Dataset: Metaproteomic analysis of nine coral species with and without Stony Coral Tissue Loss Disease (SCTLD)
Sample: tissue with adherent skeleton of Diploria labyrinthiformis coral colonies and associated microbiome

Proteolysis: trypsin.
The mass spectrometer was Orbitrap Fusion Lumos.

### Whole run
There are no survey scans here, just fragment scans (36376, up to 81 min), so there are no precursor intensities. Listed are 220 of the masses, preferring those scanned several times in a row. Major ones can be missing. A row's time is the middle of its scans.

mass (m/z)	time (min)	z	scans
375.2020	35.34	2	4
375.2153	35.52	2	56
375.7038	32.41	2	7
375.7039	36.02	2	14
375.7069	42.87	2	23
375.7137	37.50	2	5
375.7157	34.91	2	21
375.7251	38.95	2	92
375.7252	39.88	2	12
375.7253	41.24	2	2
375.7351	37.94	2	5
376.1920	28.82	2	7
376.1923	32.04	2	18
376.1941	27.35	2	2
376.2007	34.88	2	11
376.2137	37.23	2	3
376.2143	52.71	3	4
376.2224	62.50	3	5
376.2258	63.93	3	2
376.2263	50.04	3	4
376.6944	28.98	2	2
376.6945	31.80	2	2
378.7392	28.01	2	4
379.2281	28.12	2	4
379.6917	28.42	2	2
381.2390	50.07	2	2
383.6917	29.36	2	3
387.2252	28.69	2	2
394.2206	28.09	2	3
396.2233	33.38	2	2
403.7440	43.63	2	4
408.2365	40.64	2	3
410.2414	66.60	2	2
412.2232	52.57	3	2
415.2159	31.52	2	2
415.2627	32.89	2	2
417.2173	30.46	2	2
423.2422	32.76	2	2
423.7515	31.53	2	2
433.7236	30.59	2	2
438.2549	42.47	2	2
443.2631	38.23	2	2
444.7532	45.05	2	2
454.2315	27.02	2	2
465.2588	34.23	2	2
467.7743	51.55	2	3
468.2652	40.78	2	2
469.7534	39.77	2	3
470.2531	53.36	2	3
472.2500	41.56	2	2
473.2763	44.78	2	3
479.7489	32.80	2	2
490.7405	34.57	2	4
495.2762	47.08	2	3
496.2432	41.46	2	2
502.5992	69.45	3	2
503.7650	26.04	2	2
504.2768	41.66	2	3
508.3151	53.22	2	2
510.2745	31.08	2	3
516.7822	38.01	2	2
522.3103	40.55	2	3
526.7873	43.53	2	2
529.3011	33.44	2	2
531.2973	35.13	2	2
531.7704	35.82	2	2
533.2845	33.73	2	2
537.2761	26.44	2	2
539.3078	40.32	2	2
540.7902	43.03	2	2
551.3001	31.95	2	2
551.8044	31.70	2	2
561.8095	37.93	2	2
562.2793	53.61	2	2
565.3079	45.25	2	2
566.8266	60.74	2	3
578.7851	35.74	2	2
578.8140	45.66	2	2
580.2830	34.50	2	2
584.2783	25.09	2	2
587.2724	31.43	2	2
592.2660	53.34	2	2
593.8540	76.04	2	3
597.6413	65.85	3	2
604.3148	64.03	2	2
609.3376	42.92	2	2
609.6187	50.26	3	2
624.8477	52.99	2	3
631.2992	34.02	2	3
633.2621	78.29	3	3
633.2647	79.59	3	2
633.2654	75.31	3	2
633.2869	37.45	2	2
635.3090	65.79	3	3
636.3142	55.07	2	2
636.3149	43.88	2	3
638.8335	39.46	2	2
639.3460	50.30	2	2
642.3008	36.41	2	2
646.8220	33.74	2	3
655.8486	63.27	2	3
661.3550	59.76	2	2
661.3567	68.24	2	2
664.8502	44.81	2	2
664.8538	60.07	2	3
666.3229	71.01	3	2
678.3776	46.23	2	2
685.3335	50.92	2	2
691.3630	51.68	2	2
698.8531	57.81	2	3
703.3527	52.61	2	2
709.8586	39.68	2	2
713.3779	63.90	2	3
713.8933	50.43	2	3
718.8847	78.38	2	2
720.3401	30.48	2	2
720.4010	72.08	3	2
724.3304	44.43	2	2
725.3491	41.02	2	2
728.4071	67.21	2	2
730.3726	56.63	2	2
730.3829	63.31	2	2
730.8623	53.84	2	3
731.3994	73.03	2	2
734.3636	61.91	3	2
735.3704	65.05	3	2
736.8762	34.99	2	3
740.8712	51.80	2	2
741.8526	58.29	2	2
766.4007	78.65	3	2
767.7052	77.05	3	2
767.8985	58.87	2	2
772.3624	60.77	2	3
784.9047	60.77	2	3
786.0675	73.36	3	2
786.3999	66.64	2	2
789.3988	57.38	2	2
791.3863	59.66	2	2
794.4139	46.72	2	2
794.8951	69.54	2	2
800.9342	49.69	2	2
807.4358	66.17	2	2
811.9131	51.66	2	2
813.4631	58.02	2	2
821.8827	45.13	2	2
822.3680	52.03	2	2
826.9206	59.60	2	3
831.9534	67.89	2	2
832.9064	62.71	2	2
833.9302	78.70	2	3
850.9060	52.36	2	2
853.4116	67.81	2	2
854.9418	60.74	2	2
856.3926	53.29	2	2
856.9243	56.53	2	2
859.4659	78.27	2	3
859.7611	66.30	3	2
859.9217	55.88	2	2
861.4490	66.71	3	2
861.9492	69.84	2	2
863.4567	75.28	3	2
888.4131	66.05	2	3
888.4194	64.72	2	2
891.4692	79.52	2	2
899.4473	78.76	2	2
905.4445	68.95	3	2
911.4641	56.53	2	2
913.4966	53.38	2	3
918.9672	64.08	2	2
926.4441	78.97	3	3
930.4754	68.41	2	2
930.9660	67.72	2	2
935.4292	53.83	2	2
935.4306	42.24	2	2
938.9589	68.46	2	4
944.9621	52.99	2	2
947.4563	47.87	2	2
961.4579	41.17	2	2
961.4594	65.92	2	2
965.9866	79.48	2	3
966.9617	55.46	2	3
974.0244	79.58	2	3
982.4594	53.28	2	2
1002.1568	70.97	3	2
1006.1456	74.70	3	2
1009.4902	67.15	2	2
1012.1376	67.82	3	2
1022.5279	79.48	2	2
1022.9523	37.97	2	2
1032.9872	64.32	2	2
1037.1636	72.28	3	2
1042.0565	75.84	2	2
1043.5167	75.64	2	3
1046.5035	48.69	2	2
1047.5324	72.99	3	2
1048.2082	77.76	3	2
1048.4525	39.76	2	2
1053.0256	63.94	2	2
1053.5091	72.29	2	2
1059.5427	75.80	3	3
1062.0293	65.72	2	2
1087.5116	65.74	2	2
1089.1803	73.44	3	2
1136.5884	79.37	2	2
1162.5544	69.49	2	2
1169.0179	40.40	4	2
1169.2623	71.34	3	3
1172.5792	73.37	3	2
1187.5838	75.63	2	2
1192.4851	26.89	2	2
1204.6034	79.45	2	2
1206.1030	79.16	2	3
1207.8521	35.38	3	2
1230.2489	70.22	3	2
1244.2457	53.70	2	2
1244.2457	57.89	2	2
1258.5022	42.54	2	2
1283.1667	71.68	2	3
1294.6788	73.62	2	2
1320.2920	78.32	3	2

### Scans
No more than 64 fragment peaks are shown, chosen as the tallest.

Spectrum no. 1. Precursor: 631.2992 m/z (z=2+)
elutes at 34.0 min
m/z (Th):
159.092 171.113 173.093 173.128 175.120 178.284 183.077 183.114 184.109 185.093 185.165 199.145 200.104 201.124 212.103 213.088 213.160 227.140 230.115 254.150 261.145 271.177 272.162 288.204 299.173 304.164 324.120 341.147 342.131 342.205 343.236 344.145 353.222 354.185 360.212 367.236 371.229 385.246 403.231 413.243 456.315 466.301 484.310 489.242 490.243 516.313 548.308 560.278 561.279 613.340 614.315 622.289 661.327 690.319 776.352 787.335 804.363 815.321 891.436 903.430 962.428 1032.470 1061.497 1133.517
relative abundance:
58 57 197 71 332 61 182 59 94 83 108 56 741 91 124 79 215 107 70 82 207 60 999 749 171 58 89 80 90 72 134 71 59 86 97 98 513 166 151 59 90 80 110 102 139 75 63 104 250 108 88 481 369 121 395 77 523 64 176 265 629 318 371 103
First choice: QTEVNEAWER 99%
Explained peaks: 175.120 -> y1 | 304.164 -> y2 | 490.243 -> y3 | 561.279 -> y4 | 690.319 -> y5 | 804.363 -> y6 | 903.430 -> y7 | 1032.470 -> y8 | 1133.517 -> y9 | 230.115 -> b2 | 787.335 -> y6-NH3 | 212.103 -> b2-H2O | 213.088 -> b2-NH3 | 341.147 -> b3-H2O | 342.131 -> b3-NH3 | 622.289 -> parent-H2O++ | 159.092 -> Imm-W

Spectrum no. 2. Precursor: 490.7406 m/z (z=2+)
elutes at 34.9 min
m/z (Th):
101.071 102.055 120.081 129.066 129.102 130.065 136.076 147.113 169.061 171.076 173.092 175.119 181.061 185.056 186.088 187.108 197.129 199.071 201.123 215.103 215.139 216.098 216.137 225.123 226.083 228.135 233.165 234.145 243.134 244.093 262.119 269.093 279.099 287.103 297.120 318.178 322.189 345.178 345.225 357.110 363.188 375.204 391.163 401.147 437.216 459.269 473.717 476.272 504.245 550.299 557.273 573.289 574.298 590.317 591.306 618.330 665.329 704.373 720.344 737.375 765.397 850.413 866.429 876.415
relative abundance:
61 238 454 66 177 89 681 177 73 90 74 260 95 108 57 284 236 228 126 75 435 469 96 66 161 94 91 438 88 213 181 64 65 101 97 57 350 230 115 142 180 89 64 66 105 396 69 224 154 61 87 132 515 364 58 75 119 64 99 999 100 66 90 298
First choice: NEFNLESK 99%
Explained peaks: 147.113 -> y1 | 234.145 -> y2 | 363.188 -> y3 | 476.272 -> y4 | 590.317 -> y5 | 737.375 -> y6 | 866.429 -> y7 | 244.093 -> b2 | 391.163 -> b3 | 129.102 -> y1-H2O | 216.137 -> y2-H2O | 345.178 -> y3-H2O | 573.289 -> y5-NH3 | 226.083 -> b2-H2O | 216.098 -> a2 | 375.204 -> int(FNL) | 504.245 -> int(EFNL) | 102.055 -> Imm-E | 120.081 -> Imm-F

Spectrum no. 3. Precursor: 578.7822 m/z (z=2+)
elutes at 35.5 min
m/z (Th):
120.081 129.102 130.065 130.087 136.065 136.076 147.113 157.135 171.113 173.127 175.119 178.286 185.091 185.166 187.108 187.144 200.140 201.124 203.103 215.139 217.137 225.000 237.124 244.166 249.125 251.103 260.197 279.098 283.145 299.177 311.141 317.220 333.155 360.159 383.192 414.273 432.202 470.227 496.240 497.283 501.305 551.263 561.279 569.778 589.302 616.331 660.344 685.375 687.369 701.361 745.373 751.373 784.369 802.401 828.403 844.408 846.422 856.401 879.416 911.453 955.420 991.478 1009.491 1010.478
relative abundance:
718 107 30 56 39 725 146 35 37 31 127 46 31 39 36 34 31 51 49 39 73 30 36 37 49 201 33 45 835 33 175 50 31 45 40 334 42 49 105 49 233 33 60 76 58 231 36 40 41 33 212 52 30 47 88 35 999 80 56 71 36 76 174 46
First choice: FYTEDSPGLK 99%
Explained peaks: 147.113 -> y1 | 260.197 -> y2 | 317.220 -> y3 | 414.273 -> y4 | 501.305 -> y5 | 616.331 -> y6 | 745.373 -> y7 | 846.422 -> y8 | 1009.491 -> y9 | 311.141 -> b2 | 129.102 -> y1-H2O | 130.087 -> y1-NH3 | 991.478 -> y9-H2O | 496.240 -> y9-H2O++ | 283.145 -> a2 | 569.778 -> parent-H2O++ | 171.113 -> int(GL) | 185.091 -> int(SP) | 120.081 -> Imm-F | 136.076 -> Imm-Y

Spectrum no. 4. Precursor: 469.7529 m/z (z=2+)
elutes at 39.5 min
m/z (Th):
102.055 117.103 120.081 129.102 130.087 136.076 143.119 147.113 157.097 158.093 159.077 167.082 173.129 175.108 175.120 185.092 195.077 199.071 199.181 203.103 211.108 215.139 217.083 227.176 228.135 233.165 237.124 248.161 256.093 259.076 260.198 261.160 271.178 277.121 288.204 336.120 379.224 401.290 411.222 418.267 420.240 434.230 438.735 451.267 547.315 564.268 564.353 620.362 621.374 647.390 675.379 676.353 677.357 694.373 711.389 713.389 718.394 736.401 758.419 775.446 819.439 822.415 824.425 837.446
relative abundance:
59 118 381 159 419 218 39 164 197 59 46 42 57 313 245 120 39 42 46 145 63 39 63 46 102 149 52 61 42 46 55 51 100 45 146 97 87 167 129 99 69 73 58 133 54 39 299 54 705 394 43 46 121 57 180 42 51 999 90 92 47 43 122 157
First choice: TTDGYLLR 99%
Explained peaks: 175.120 -> y1 | 288.204 -> y2 | 401.290 -> y3 | 564.353 -> y4 | 621.374 -> y5 | 736.401 -> y6 | 837.446 -> y7 | 203.103 -> b2 | 158.093 -> y1-NH3 | 271.178 -> y2-NH3 | 718.394 -> y6-H2O | 819.439 -> y7-H2O | 185.092 -> b2-H2O | 175.108 -> a2 | 199.071 -> int(TD-H2O) | 199.181 -> int(LL-CO) | 217.083 -> int(TD) | 227.176 -> int(LL) | 336.120 -> int(DGY) | 136.076 -> Imm-Y

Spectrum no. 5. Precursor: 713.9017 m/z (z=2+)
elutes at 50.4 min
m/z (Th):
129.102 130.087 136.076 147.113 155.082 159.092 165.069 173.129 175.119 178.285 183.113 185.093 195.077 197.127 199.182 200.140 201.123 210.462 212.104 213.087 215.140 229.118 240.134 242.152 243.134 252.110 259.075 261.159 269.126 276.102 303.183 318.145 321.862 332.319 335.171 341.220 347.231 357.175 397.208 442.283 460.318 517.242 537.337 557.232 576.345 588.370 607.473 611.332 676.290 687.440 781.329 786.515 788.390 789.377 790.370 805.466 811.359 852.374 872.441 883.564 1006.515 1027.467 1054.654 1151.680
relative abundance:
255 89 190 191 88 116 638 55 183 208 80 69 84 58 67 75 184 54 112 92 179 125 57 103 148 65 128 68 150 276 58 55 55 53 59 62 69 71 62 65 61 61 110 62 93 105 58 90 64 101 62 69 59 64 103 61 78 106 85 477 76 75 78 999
First choice: M(+15.99)QPGNPVVQLSLK 90%
Explained peaks: 147.113 -> y1 | 347.231 -> y3 | 460.318 -> y4 | 588.370 -> y5 | 687.440 -> y6 | 786.515 -> y7 | 883.564 -> y8 | 442.283 -> y8++ | 1151.680 -> y11 | 576.345 -> y11++ | 276.102 -> b2 | 129.102 -> y1-H2O | 130.087 -> y1-NH3 | 212.104 -> b2-CH4SO | 259.075 -> b2-NH3 | 269.126 -> int(PGN) | 341.220 -> int(VQL) | 537.337 -> int(PVVQL)

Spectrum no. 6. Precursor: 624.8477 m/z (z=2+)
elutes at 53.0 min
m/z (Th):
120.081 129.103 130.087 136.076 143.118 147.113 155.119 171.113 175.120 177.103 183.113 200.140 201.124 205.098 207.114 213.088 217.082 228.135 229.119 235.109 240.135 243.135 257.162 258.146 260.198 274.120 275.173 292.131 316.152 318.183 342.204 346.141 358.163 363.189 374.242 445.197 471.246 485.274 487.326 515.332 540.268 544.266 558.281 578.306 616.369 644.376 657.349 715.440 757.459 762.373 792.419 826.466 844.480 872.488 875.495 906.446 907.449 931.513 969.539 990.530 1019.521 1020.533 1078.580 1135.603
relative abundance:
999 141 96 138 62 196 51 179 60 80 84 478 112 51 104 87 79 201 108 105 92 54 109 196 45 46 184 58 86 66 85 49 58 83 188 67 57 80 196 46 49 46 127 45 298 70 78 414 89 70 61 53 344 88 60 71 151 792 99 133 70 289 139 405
First choice: LGFSEVELVQK 99%
Explained peaks: 147.113 -> y1 | 275.173 -> y2 | 374.242 -> y3 | 487.326 -> y4 | 616.369 -> y5 | 715.440 -> y6 | 844.480 -> y7 | 931.513 -> y8 | 1078.580 -> y9 | 1135.603 -> y10 | 171.113 -> b2 | 318.183 -> b3 | 762.373 -> b7 | 129.103 -> y1-H2O | 130.087 -> y1-NH3 | 257.162 -> y2-H2O | 258.146 -> y2-NH3 | 826.466 -> y7-H2O | 143.118 -> a2 | 177.103 -> int(GF-CO) | 200.140 -> int(VQ-CO) | 201.124 -> int(EV-CO) | 205.098 -> int(GF) | 207.114 -> int(FS-CO) | 217.082 -> int(SE) | 228.135 -> int(VQ) | 229.119 -> int(EV) | 235.109 -> int(FS) | 243.135 -> int(EL) | 274.120 -> int(GFS-H2O) | 292.131 -> int(GFS) | 316.152 -> int(SEV) | 342.204 -> int(VEL) | 358.163 -> int(EVE) | 445.197 -> int(SEVE) | 471.246 -> int(EVEL) | 120.081 -> Imm-F

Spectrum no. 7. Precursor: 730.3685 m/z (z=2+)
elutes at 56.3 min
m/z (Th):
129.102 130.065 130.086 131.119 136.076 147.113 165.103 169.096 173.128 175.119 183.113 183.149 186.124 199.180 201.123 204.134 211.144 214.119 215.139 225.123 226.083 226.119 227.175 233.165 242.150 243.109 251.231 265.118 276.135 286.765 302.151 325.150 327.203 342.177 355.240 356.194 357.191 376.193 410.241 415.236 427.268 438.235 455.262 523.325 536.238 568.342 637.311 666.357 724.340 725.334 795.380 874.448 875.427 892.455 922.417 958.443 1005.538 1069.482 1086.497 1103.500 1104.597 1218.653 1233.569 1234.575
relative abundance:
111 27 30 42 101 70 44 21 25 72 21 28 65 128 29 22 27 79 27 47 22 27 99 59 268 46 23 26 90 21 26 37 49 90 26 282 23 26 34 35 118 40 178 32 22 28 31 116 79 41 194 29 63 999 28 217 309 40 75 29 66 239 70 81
First choice: LIFQYASFNNSR 90%
Explained peaks: 175.119 -> y1 | 376.193 -> y3 | 637.311 -> y5 | 724.340 -> y6 | 795.380 -> y7 | 958.443 -> y8 | 1086.497 -> y9 | 1233.569 -> y10 | 227.175 -> b2 | 1069.482 -> y9-NH3 | 199.180 -> a2 | 136.076 -> Imm-Y | 1234.575 -> y10 M+1

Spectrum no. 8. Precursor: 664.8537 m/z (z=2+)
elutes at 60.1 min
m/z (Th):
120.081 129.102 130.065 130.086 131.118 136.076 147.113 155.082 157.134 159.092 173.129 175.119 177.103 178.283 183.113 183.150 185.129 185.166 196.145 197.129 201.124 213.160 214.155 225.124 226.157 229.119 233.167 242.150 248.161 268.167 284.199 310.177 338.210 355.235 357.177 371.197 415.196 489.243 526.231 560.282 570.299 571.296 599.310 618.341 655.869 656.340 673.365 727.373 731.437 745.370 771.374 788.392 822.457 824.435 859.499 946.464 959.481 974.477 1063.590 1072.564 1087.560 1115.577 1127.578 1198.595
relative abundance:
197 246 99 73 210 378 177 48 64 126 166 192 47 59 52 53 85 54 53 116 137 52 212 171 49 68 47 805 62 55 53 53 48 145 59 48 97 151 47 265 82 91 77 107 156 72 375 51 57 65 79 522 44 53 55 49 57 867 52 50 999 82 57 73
First choice: LQLWDIAGQER 50%; or LQIWDIAGQER 50%
These differ only by I and L, which have the same mass.
Explained peaks (top candidate): 175.119 -> y1 | 489.243 -> y4 | 560.282 -> y5 | 673.365 -> y6 | 788.392 -> y7 | 974.477 -> y8 | 1087.560 -> y9 | 242.150 -> b2 | 355.235 -> b3 | 656.340 -> b5 | 415.196 -> y3-NH3 | 771.374 -> y7-NH3 | 1198.595 -> y10-NH3 | 599.310 -> y10-H2O++ | 225.124 -> b2-NH3 | 338.210 -> b3-NH3 | 822.457 -> b7-H2O | 214.155 -> a2 | 157.134 -> int(IA-CO) | 185.129 -> int(IA) | 201.124 -> int(DI-CO) | 229.119 -> int(DI) | 357.177 -> int(DIAG) | 159.092 -> Imm-W

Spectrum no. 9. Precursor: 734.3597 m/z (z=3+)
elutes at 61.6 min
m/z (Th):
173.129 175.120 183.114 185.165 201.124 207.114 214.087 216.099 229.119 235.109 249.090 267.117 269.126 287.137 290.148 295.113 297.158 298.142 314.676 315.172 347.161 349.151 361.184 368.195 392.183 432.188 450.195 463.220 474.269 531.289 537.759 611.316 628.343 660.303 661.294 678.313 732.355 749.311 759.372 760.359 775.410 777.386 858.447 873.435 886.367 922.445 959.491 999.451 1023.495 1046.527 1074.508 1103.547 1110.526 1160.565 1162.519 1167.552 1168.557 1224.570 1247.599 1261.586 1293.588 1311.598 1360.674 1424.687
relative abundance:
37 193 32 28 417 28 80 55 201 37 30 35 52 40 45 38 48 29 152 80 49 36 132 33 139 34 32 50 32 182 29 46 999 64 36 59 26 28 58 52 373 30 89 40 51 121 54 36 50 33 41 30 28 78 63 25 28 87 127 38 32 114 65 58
First choice: DLYANTVLSGGSTM(+15.99)FPGIADR 85%; or DLYANTVLSGGSTMYPGIADR 15%
More than one sequence is compatible with the scan.
Explained peaks (top candidate): 175.120 -> y1 | 290.148 -> y2 | 361.184 -> y3 | 474.269 -> y4 | 531.289 -> y5 | 628.343 -> y6 | 314.676 -> y6++ | 775.410 -> y7 | 922.445 -> y8 | 1023.495 -> y9 | 1110.526 -> y10 | 1167.552 -> y11 | 1224.570 -> y12 | 1311.598 -> y13 | 1424.687 -> y14 | 229.119 -> b2 | 392.183 -> b3 | 463.220 -> b4 | 678.313 -> b6 | 777.386 -> b7 | 611.316 -> y6-NH3 | 858.447 -> y8-CH4SO | 1046.527 -> y10-CH4SO | 1103.547 -> y11-CH4SO | 1247.599 -> y13-CH4SO | 1293.588 -> y13-H2O | 660.303 -> b6-H2O | 759.372 -> b7-H2O | 760.359 -> b7-NH3 | 873.435 -> b8-NH3 | 959.491 -> b9-H2O | 1074.508 -> b11-NH3 | 1160.565 -> b12-H2O | 201.124 -> a2 | 207.114 -> int(YA-CO) | 216.099 -> int(NT) | 235.109 -> int(YA) | 249.090 -> int(TM(+15.99)) | 267.117 -> int(M(+15.99)F-CO) | 269.126 -> int(ANT-H2O) | 287.137 -> int(ANT) | 295.113 -> int(M(+15.99)F) | 349.151 -> int(YAN) | 1168.557 -> y11 M+1

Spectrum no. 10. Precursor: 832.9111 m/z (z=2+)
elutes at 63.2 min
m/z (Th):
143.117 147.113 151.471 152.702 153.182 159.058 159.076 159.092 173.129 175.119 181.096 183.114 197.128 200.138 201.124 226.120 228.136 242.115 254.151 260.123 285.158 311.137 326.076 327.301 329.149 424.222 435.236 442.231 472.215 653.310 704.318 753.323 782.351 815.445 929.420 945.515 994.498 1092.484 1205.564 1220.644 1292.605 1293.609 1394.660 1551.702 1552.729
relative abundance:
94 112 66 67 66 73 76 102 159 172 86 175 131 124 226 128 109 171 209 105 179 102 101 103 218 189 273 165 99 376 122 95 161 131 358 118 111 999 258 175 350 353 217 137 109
First choice: ISATSIYFESMPYR 99%
Explained peaks: 175.119 -> y1 | 435.236 -> y3 | 653.310 -> y5 | 782.351 -> y6 | 929.420 -> y7 | 1092.484 -> y8 | 1205.564 -> y9 | 1292.605 -> y10 | 201.124 -> b2 | 183.114 -> b2-H2O | 254.151 -> b3-H2O | 442.231 -> b5-H2O | 994.498 -> b9-H2O | 173.129 -> a2 | 159.076 -> int(SA) | 242.115 -> int(SAT-H2O) | 260.123 -> int(SAT) | 311.137 -> int(YF) | 424.222 -> int(IYF) | 1293.609 -> y10 M+1

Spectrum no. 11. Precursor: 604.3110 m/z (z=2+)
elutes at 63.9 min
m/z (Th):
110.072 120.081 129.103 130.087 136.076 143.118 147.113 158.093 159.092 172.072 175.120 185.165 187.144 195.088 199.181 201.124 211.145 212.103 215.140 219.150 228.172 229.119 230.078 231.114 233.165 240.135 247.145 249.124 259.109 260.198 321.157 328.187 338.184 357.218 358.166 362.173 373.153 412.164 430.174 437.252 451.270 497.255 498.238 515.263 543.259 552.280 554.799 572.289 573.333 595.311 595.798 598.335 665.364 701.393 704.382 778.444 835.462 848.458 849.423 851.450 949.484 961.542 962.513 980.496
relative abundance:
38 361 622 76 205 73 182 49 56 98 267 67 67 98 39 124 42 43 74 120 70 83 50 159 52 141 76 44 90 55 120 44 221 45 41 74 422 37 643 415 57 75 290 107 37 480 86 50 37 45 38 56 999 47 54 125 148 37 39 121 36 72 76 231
First choice: (-17.03)-QFNGLIDVYR 99%
Explained peaks: 175.120 -> y1 | 338.184 -> y2 | 437.252 -> y3 | 552.280 -> y4 | 665.364 -> y5 | 778.444 -> y6 | 259.109 -> b2 | 373.153 -> b3 | 430.174 -> b4 | 543.259 -> b5 | 158.093 -> y1-NH3 | 321.157 -> y2-NH3 | 412.164 -> b4-H2O | 231.114 -> a2 | 515.263 -> a5 | 595.311 -> parent-H2O++ | 595.798 -> parent-NH3++ | 172.072 -> int(NG) | 201.124 -> int(ID-CO) | 229.119 -> int(ID) | 328.187 -> int(IDV) | 120.081 -> Imm-F | 136.076 -> Imm-Y

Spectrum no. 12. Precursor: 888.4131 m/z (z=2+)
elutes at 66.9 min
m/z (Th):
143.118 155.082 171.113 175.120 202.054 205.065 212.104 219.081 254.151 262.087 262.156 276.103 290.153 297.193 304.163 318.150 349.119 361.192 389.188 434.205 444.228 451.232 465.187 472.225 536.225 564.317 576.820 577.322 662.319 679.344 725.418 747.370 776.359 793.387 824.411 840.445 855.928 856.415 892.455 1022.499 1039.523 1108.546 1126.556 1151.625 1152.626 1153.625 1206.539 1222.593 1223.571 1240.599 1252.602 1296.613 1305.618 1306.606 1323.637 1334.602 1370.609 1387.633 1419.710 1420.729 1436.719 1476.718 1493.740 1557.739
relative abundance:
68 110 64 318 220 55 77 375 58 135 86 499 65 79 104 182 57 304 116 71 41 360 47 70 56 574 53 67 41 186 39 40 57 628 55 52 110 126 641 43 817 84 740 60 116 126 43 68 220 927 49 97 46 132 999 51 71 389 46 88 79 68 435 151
First choice: GMSIM(+15.99)NSFVNDLFER 99%
Explained peaks: 175.120 -> y1 | 304.163 -> y2 | 451.232 -> y3 | 564.317 -> y4 | 679.344 -> y5 | 793.387 -> y6 | 892.455 -> y7 | 1039.523 -> y8 | 1126.556 -> y9 | 1240.599 -> y10 | 1387.633 -> y11 | 276.103 -> b3 | 389.188 -> b4 | 536.225 -> b5 | 434.205 -> y3-NH3 | 662.319 -> y5-NH3 | 776.359 -> y6-NH3 | 1022.499 -> y8-NH3 | 1108.546 -> y9-H2O | 1222.593 -> y10-H2O | 1223.571 -> y10-NH3 | 1323.637 -> y11-CH4SO | 1370.609 -> y11-NH3 | 1436.719 -> y12-CH4SO | 472.225 -> b5-CH4SO | 361.192 -> a4 | 856.415 -> parent-CH4SO++ | 219.081 -> int(MS) | 262.087 -> int(M(+15.99)N) | 349.119 -> int(M(+15.99)NS)

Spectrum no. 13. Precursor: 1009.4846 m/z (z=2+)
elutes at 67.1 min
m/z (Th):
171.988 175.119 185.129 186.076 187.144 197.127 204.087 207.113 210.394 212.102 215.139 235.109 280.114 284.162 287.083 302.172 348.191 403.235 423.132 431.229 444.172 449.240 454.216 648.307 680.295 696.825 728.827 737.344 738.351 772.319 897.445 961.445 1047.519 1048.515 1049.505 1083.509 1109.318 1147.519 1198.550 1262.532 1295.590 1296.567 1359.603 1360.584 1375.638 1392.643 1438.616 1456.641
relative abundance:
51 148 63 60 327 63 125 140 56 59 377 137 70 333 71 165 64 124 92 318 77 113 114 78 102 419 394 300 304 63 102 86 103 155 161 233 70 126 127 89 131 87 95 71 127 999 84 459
First choice: TISFIPPDGEFELM(+15.99)SYR 99%
Explained peaks: 175.119 -> y1 | 961.445 -> y7 | 1147.519 -> y9 | 1262.532 -> y10 | 1359.603 -> y11 | 680.295 -> y11++ | 1456.641 -> y12 | 728.827 -> y12++ | 215.139 -> b2 | 302.172 -> b3 | 449.240 -> b4 | 897.445 -> y7-CH4SO | 1083.509 -> y9-CH4SO | 1295.590 -> y11-CH4SO | 1392.643 -> y12-CH4SO | 1438.616 -> y12-H2O | 696.825 -> y12-CH4SO++ | 197.127 -> b2-H2O | 284.162 -> b3-H2O | 431.229 -> b4-H2O | 187.144 -> a2 | 207.113 -> int(SF-CO) | 235.109 -> int(SF) | 348.191 -> int(ISF)

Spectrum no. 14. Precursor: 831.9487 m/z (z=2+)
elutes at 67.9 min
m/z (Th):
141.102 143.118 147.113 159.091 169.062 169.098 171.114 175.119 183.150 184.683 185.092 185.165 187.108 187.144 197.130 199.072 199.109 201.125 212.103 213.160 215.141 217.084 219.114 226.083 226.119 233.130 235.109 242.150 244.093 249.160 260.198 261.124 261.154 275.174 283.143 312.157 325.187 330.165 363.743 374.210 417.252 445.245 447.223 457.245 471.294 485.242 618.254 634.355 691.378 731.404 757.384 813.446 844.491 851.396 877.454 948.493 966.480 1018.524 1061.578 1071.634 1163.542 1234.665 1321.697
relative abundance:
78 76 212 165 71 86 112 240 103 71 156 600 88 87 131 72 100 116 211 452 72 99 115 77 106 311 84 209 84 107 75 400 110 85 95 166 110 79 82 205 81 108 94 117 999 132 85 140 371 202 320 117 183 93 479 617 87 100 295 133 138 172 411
First choice: IVEPYIAWGYPNLK 99%
Explained peaks: 147.113 -> y1 | 260.198 -> y2 | 471.294 -> y4 | 634.355 -> y5 | 691.378 -> y6 | 877.454 -> y7 | 948.493 -> y8 | 1061.578 -> y9 | 1321.697 -> y11 | 213.160 -> b2 | 185.165 -> a2 | 212.103 -> int(PN) | 233.130 -> int(PY-CO) | 261.124 -> int(PY) | 325.187 -> int(PNL) | 374.210 -> int(PYI) | 445.245 -> int(PYIA) | 159.091 -> Imm-W

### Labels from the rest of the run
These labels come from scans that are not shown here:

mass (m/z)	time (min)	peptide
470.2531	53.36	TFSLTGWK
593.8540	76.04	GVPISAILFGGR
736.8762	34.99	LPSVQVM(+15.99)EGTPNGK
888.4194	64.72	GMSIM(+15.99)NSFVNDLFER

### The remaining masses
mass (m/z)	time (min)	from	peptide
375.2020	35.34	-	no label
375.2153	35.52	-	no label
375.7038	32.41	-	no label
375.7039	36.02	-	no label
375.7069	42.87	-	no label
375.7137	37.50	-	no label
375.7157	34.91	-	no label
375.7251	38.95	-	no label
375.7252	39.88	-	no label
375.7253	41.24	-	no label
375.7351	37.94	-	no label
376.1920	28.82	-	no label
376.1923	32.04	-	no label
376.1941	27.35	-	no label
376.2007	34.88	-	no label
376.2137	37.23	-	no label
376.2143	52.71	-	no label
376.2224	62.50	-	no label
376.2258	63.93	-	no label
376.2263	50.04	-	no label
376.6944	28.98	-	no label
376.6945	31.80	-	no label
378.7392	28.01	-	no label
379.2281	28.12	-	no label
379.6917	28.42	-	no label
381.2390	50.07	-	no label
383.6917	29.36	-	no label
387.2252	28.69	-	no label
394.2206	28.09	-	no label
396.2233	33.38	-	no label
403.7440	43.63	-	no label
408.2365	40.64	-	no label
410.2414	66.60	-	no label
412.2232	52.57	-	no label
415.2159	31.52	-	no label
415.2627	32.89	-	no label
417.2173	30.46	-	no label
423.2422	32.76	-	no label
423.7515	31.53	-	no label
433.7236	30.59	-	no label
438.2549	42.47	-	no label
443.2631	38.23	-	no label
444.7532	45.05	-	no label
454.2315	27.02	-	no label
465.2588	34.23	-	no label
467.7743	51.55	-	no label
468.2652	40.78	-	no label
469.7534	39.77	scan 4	TTDGYLLR
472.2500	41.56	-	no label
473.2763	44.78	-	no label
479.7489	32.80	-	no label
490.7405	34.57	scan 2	NEFNLESK
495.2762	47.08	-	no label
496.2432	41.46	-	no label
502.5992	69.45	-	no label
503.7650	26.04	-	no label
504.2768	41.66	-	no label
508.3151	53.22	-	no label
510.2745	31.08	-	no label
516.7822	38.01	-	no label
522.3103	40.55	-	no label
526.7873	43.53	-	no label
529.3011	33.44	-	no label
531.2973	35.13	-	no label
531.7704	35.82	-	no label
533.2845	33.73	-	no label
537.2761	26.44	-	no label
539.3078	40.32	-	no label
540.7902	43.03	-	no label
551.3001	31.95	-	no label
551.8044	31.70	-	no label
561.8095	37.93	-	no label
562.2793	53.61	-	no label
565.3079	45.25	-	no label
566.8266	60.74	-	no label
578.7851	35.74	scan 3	FYTEDSPGLK
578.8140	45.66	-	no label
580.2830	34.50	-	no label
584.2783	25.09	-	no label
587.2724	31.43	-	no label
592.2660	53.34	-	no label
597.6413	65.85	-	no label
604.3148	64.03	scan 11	(-17.03)-QFNGLIDVYR
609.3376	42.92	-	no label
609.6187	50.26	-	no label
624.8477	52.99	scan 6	LGFSEVELVQK
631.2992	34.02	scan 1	QTEVNEAWER
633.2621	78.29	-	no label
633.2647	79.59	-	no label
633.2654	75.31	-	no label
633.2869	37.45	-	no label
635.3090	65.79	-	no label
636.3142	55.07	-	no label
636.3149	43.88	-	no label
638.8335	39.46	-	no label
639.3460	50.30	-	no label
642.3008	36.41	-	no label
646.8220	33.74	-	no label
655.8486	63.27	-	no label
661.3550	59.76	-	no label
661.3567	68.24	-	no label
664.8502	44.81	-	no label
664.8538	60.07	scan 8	LQLWDIAGQER (I or L uncertain)
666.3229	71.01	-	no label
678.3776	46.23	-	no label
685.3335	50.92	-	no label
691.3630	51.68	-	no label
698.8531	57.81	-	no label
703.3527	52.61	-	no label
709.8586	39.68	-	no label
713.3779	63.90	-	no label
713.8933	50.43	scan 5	M(+15.99)QPGNPVVQLSLK
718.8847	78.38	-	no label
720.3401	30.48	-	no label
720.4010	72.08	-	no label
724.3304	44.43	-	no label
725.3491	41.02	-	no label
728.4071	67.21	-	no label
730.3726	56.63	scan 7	LIFQYASFNNSR
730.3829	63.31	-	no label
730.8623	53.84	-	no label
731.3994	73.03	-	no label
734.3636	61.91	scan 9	DLYANTVLSGGSTM(+15.99)FPGIADR
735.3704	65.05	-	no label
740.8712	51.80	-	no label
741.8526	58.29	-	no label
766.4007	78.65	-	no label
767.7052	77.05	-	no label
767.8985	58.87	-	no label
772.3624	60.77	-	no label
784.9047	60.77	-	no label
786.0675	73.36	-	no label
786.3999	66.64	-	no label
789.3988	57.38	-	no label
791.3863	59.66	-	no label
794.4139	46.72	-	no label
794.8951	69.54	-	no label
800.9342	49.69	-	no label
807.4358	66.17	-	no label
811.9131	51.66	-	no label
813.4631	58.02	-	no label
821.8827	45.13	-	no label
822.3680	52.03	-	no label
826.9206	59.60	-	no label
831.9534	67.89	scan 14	IVEPYIAWGYPNLK
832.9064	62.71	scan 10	ISATSIYFESMPYR
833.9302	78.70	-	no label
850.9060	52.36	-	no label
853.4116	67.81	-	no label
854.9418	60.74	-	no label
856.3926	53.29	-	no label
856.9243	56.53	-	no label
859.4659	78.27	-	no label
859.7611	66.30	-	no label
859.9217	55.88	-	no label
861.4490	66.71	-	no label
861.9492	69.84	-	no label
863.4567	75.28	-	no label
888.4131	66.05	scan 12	GMSIM(+15.99)NSFVNDLFER
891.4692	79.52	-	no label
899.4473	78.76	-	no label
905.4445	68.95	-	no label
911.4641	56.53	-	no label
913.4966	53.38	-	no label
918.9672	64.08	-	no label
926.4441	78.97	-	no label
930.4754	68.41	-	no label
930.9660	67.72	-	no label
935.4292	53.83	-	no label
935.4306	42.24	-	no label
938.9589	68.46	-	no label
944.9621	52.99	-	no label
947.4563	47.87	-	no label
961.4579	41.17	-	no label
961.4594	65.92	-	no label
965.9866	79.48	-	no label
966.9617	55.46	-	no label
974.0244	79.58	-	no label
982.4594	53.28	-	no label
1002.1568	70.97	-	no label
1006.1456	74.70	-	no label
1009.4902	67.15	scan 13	TISFIPPDGEFELM(+15.99)SYR
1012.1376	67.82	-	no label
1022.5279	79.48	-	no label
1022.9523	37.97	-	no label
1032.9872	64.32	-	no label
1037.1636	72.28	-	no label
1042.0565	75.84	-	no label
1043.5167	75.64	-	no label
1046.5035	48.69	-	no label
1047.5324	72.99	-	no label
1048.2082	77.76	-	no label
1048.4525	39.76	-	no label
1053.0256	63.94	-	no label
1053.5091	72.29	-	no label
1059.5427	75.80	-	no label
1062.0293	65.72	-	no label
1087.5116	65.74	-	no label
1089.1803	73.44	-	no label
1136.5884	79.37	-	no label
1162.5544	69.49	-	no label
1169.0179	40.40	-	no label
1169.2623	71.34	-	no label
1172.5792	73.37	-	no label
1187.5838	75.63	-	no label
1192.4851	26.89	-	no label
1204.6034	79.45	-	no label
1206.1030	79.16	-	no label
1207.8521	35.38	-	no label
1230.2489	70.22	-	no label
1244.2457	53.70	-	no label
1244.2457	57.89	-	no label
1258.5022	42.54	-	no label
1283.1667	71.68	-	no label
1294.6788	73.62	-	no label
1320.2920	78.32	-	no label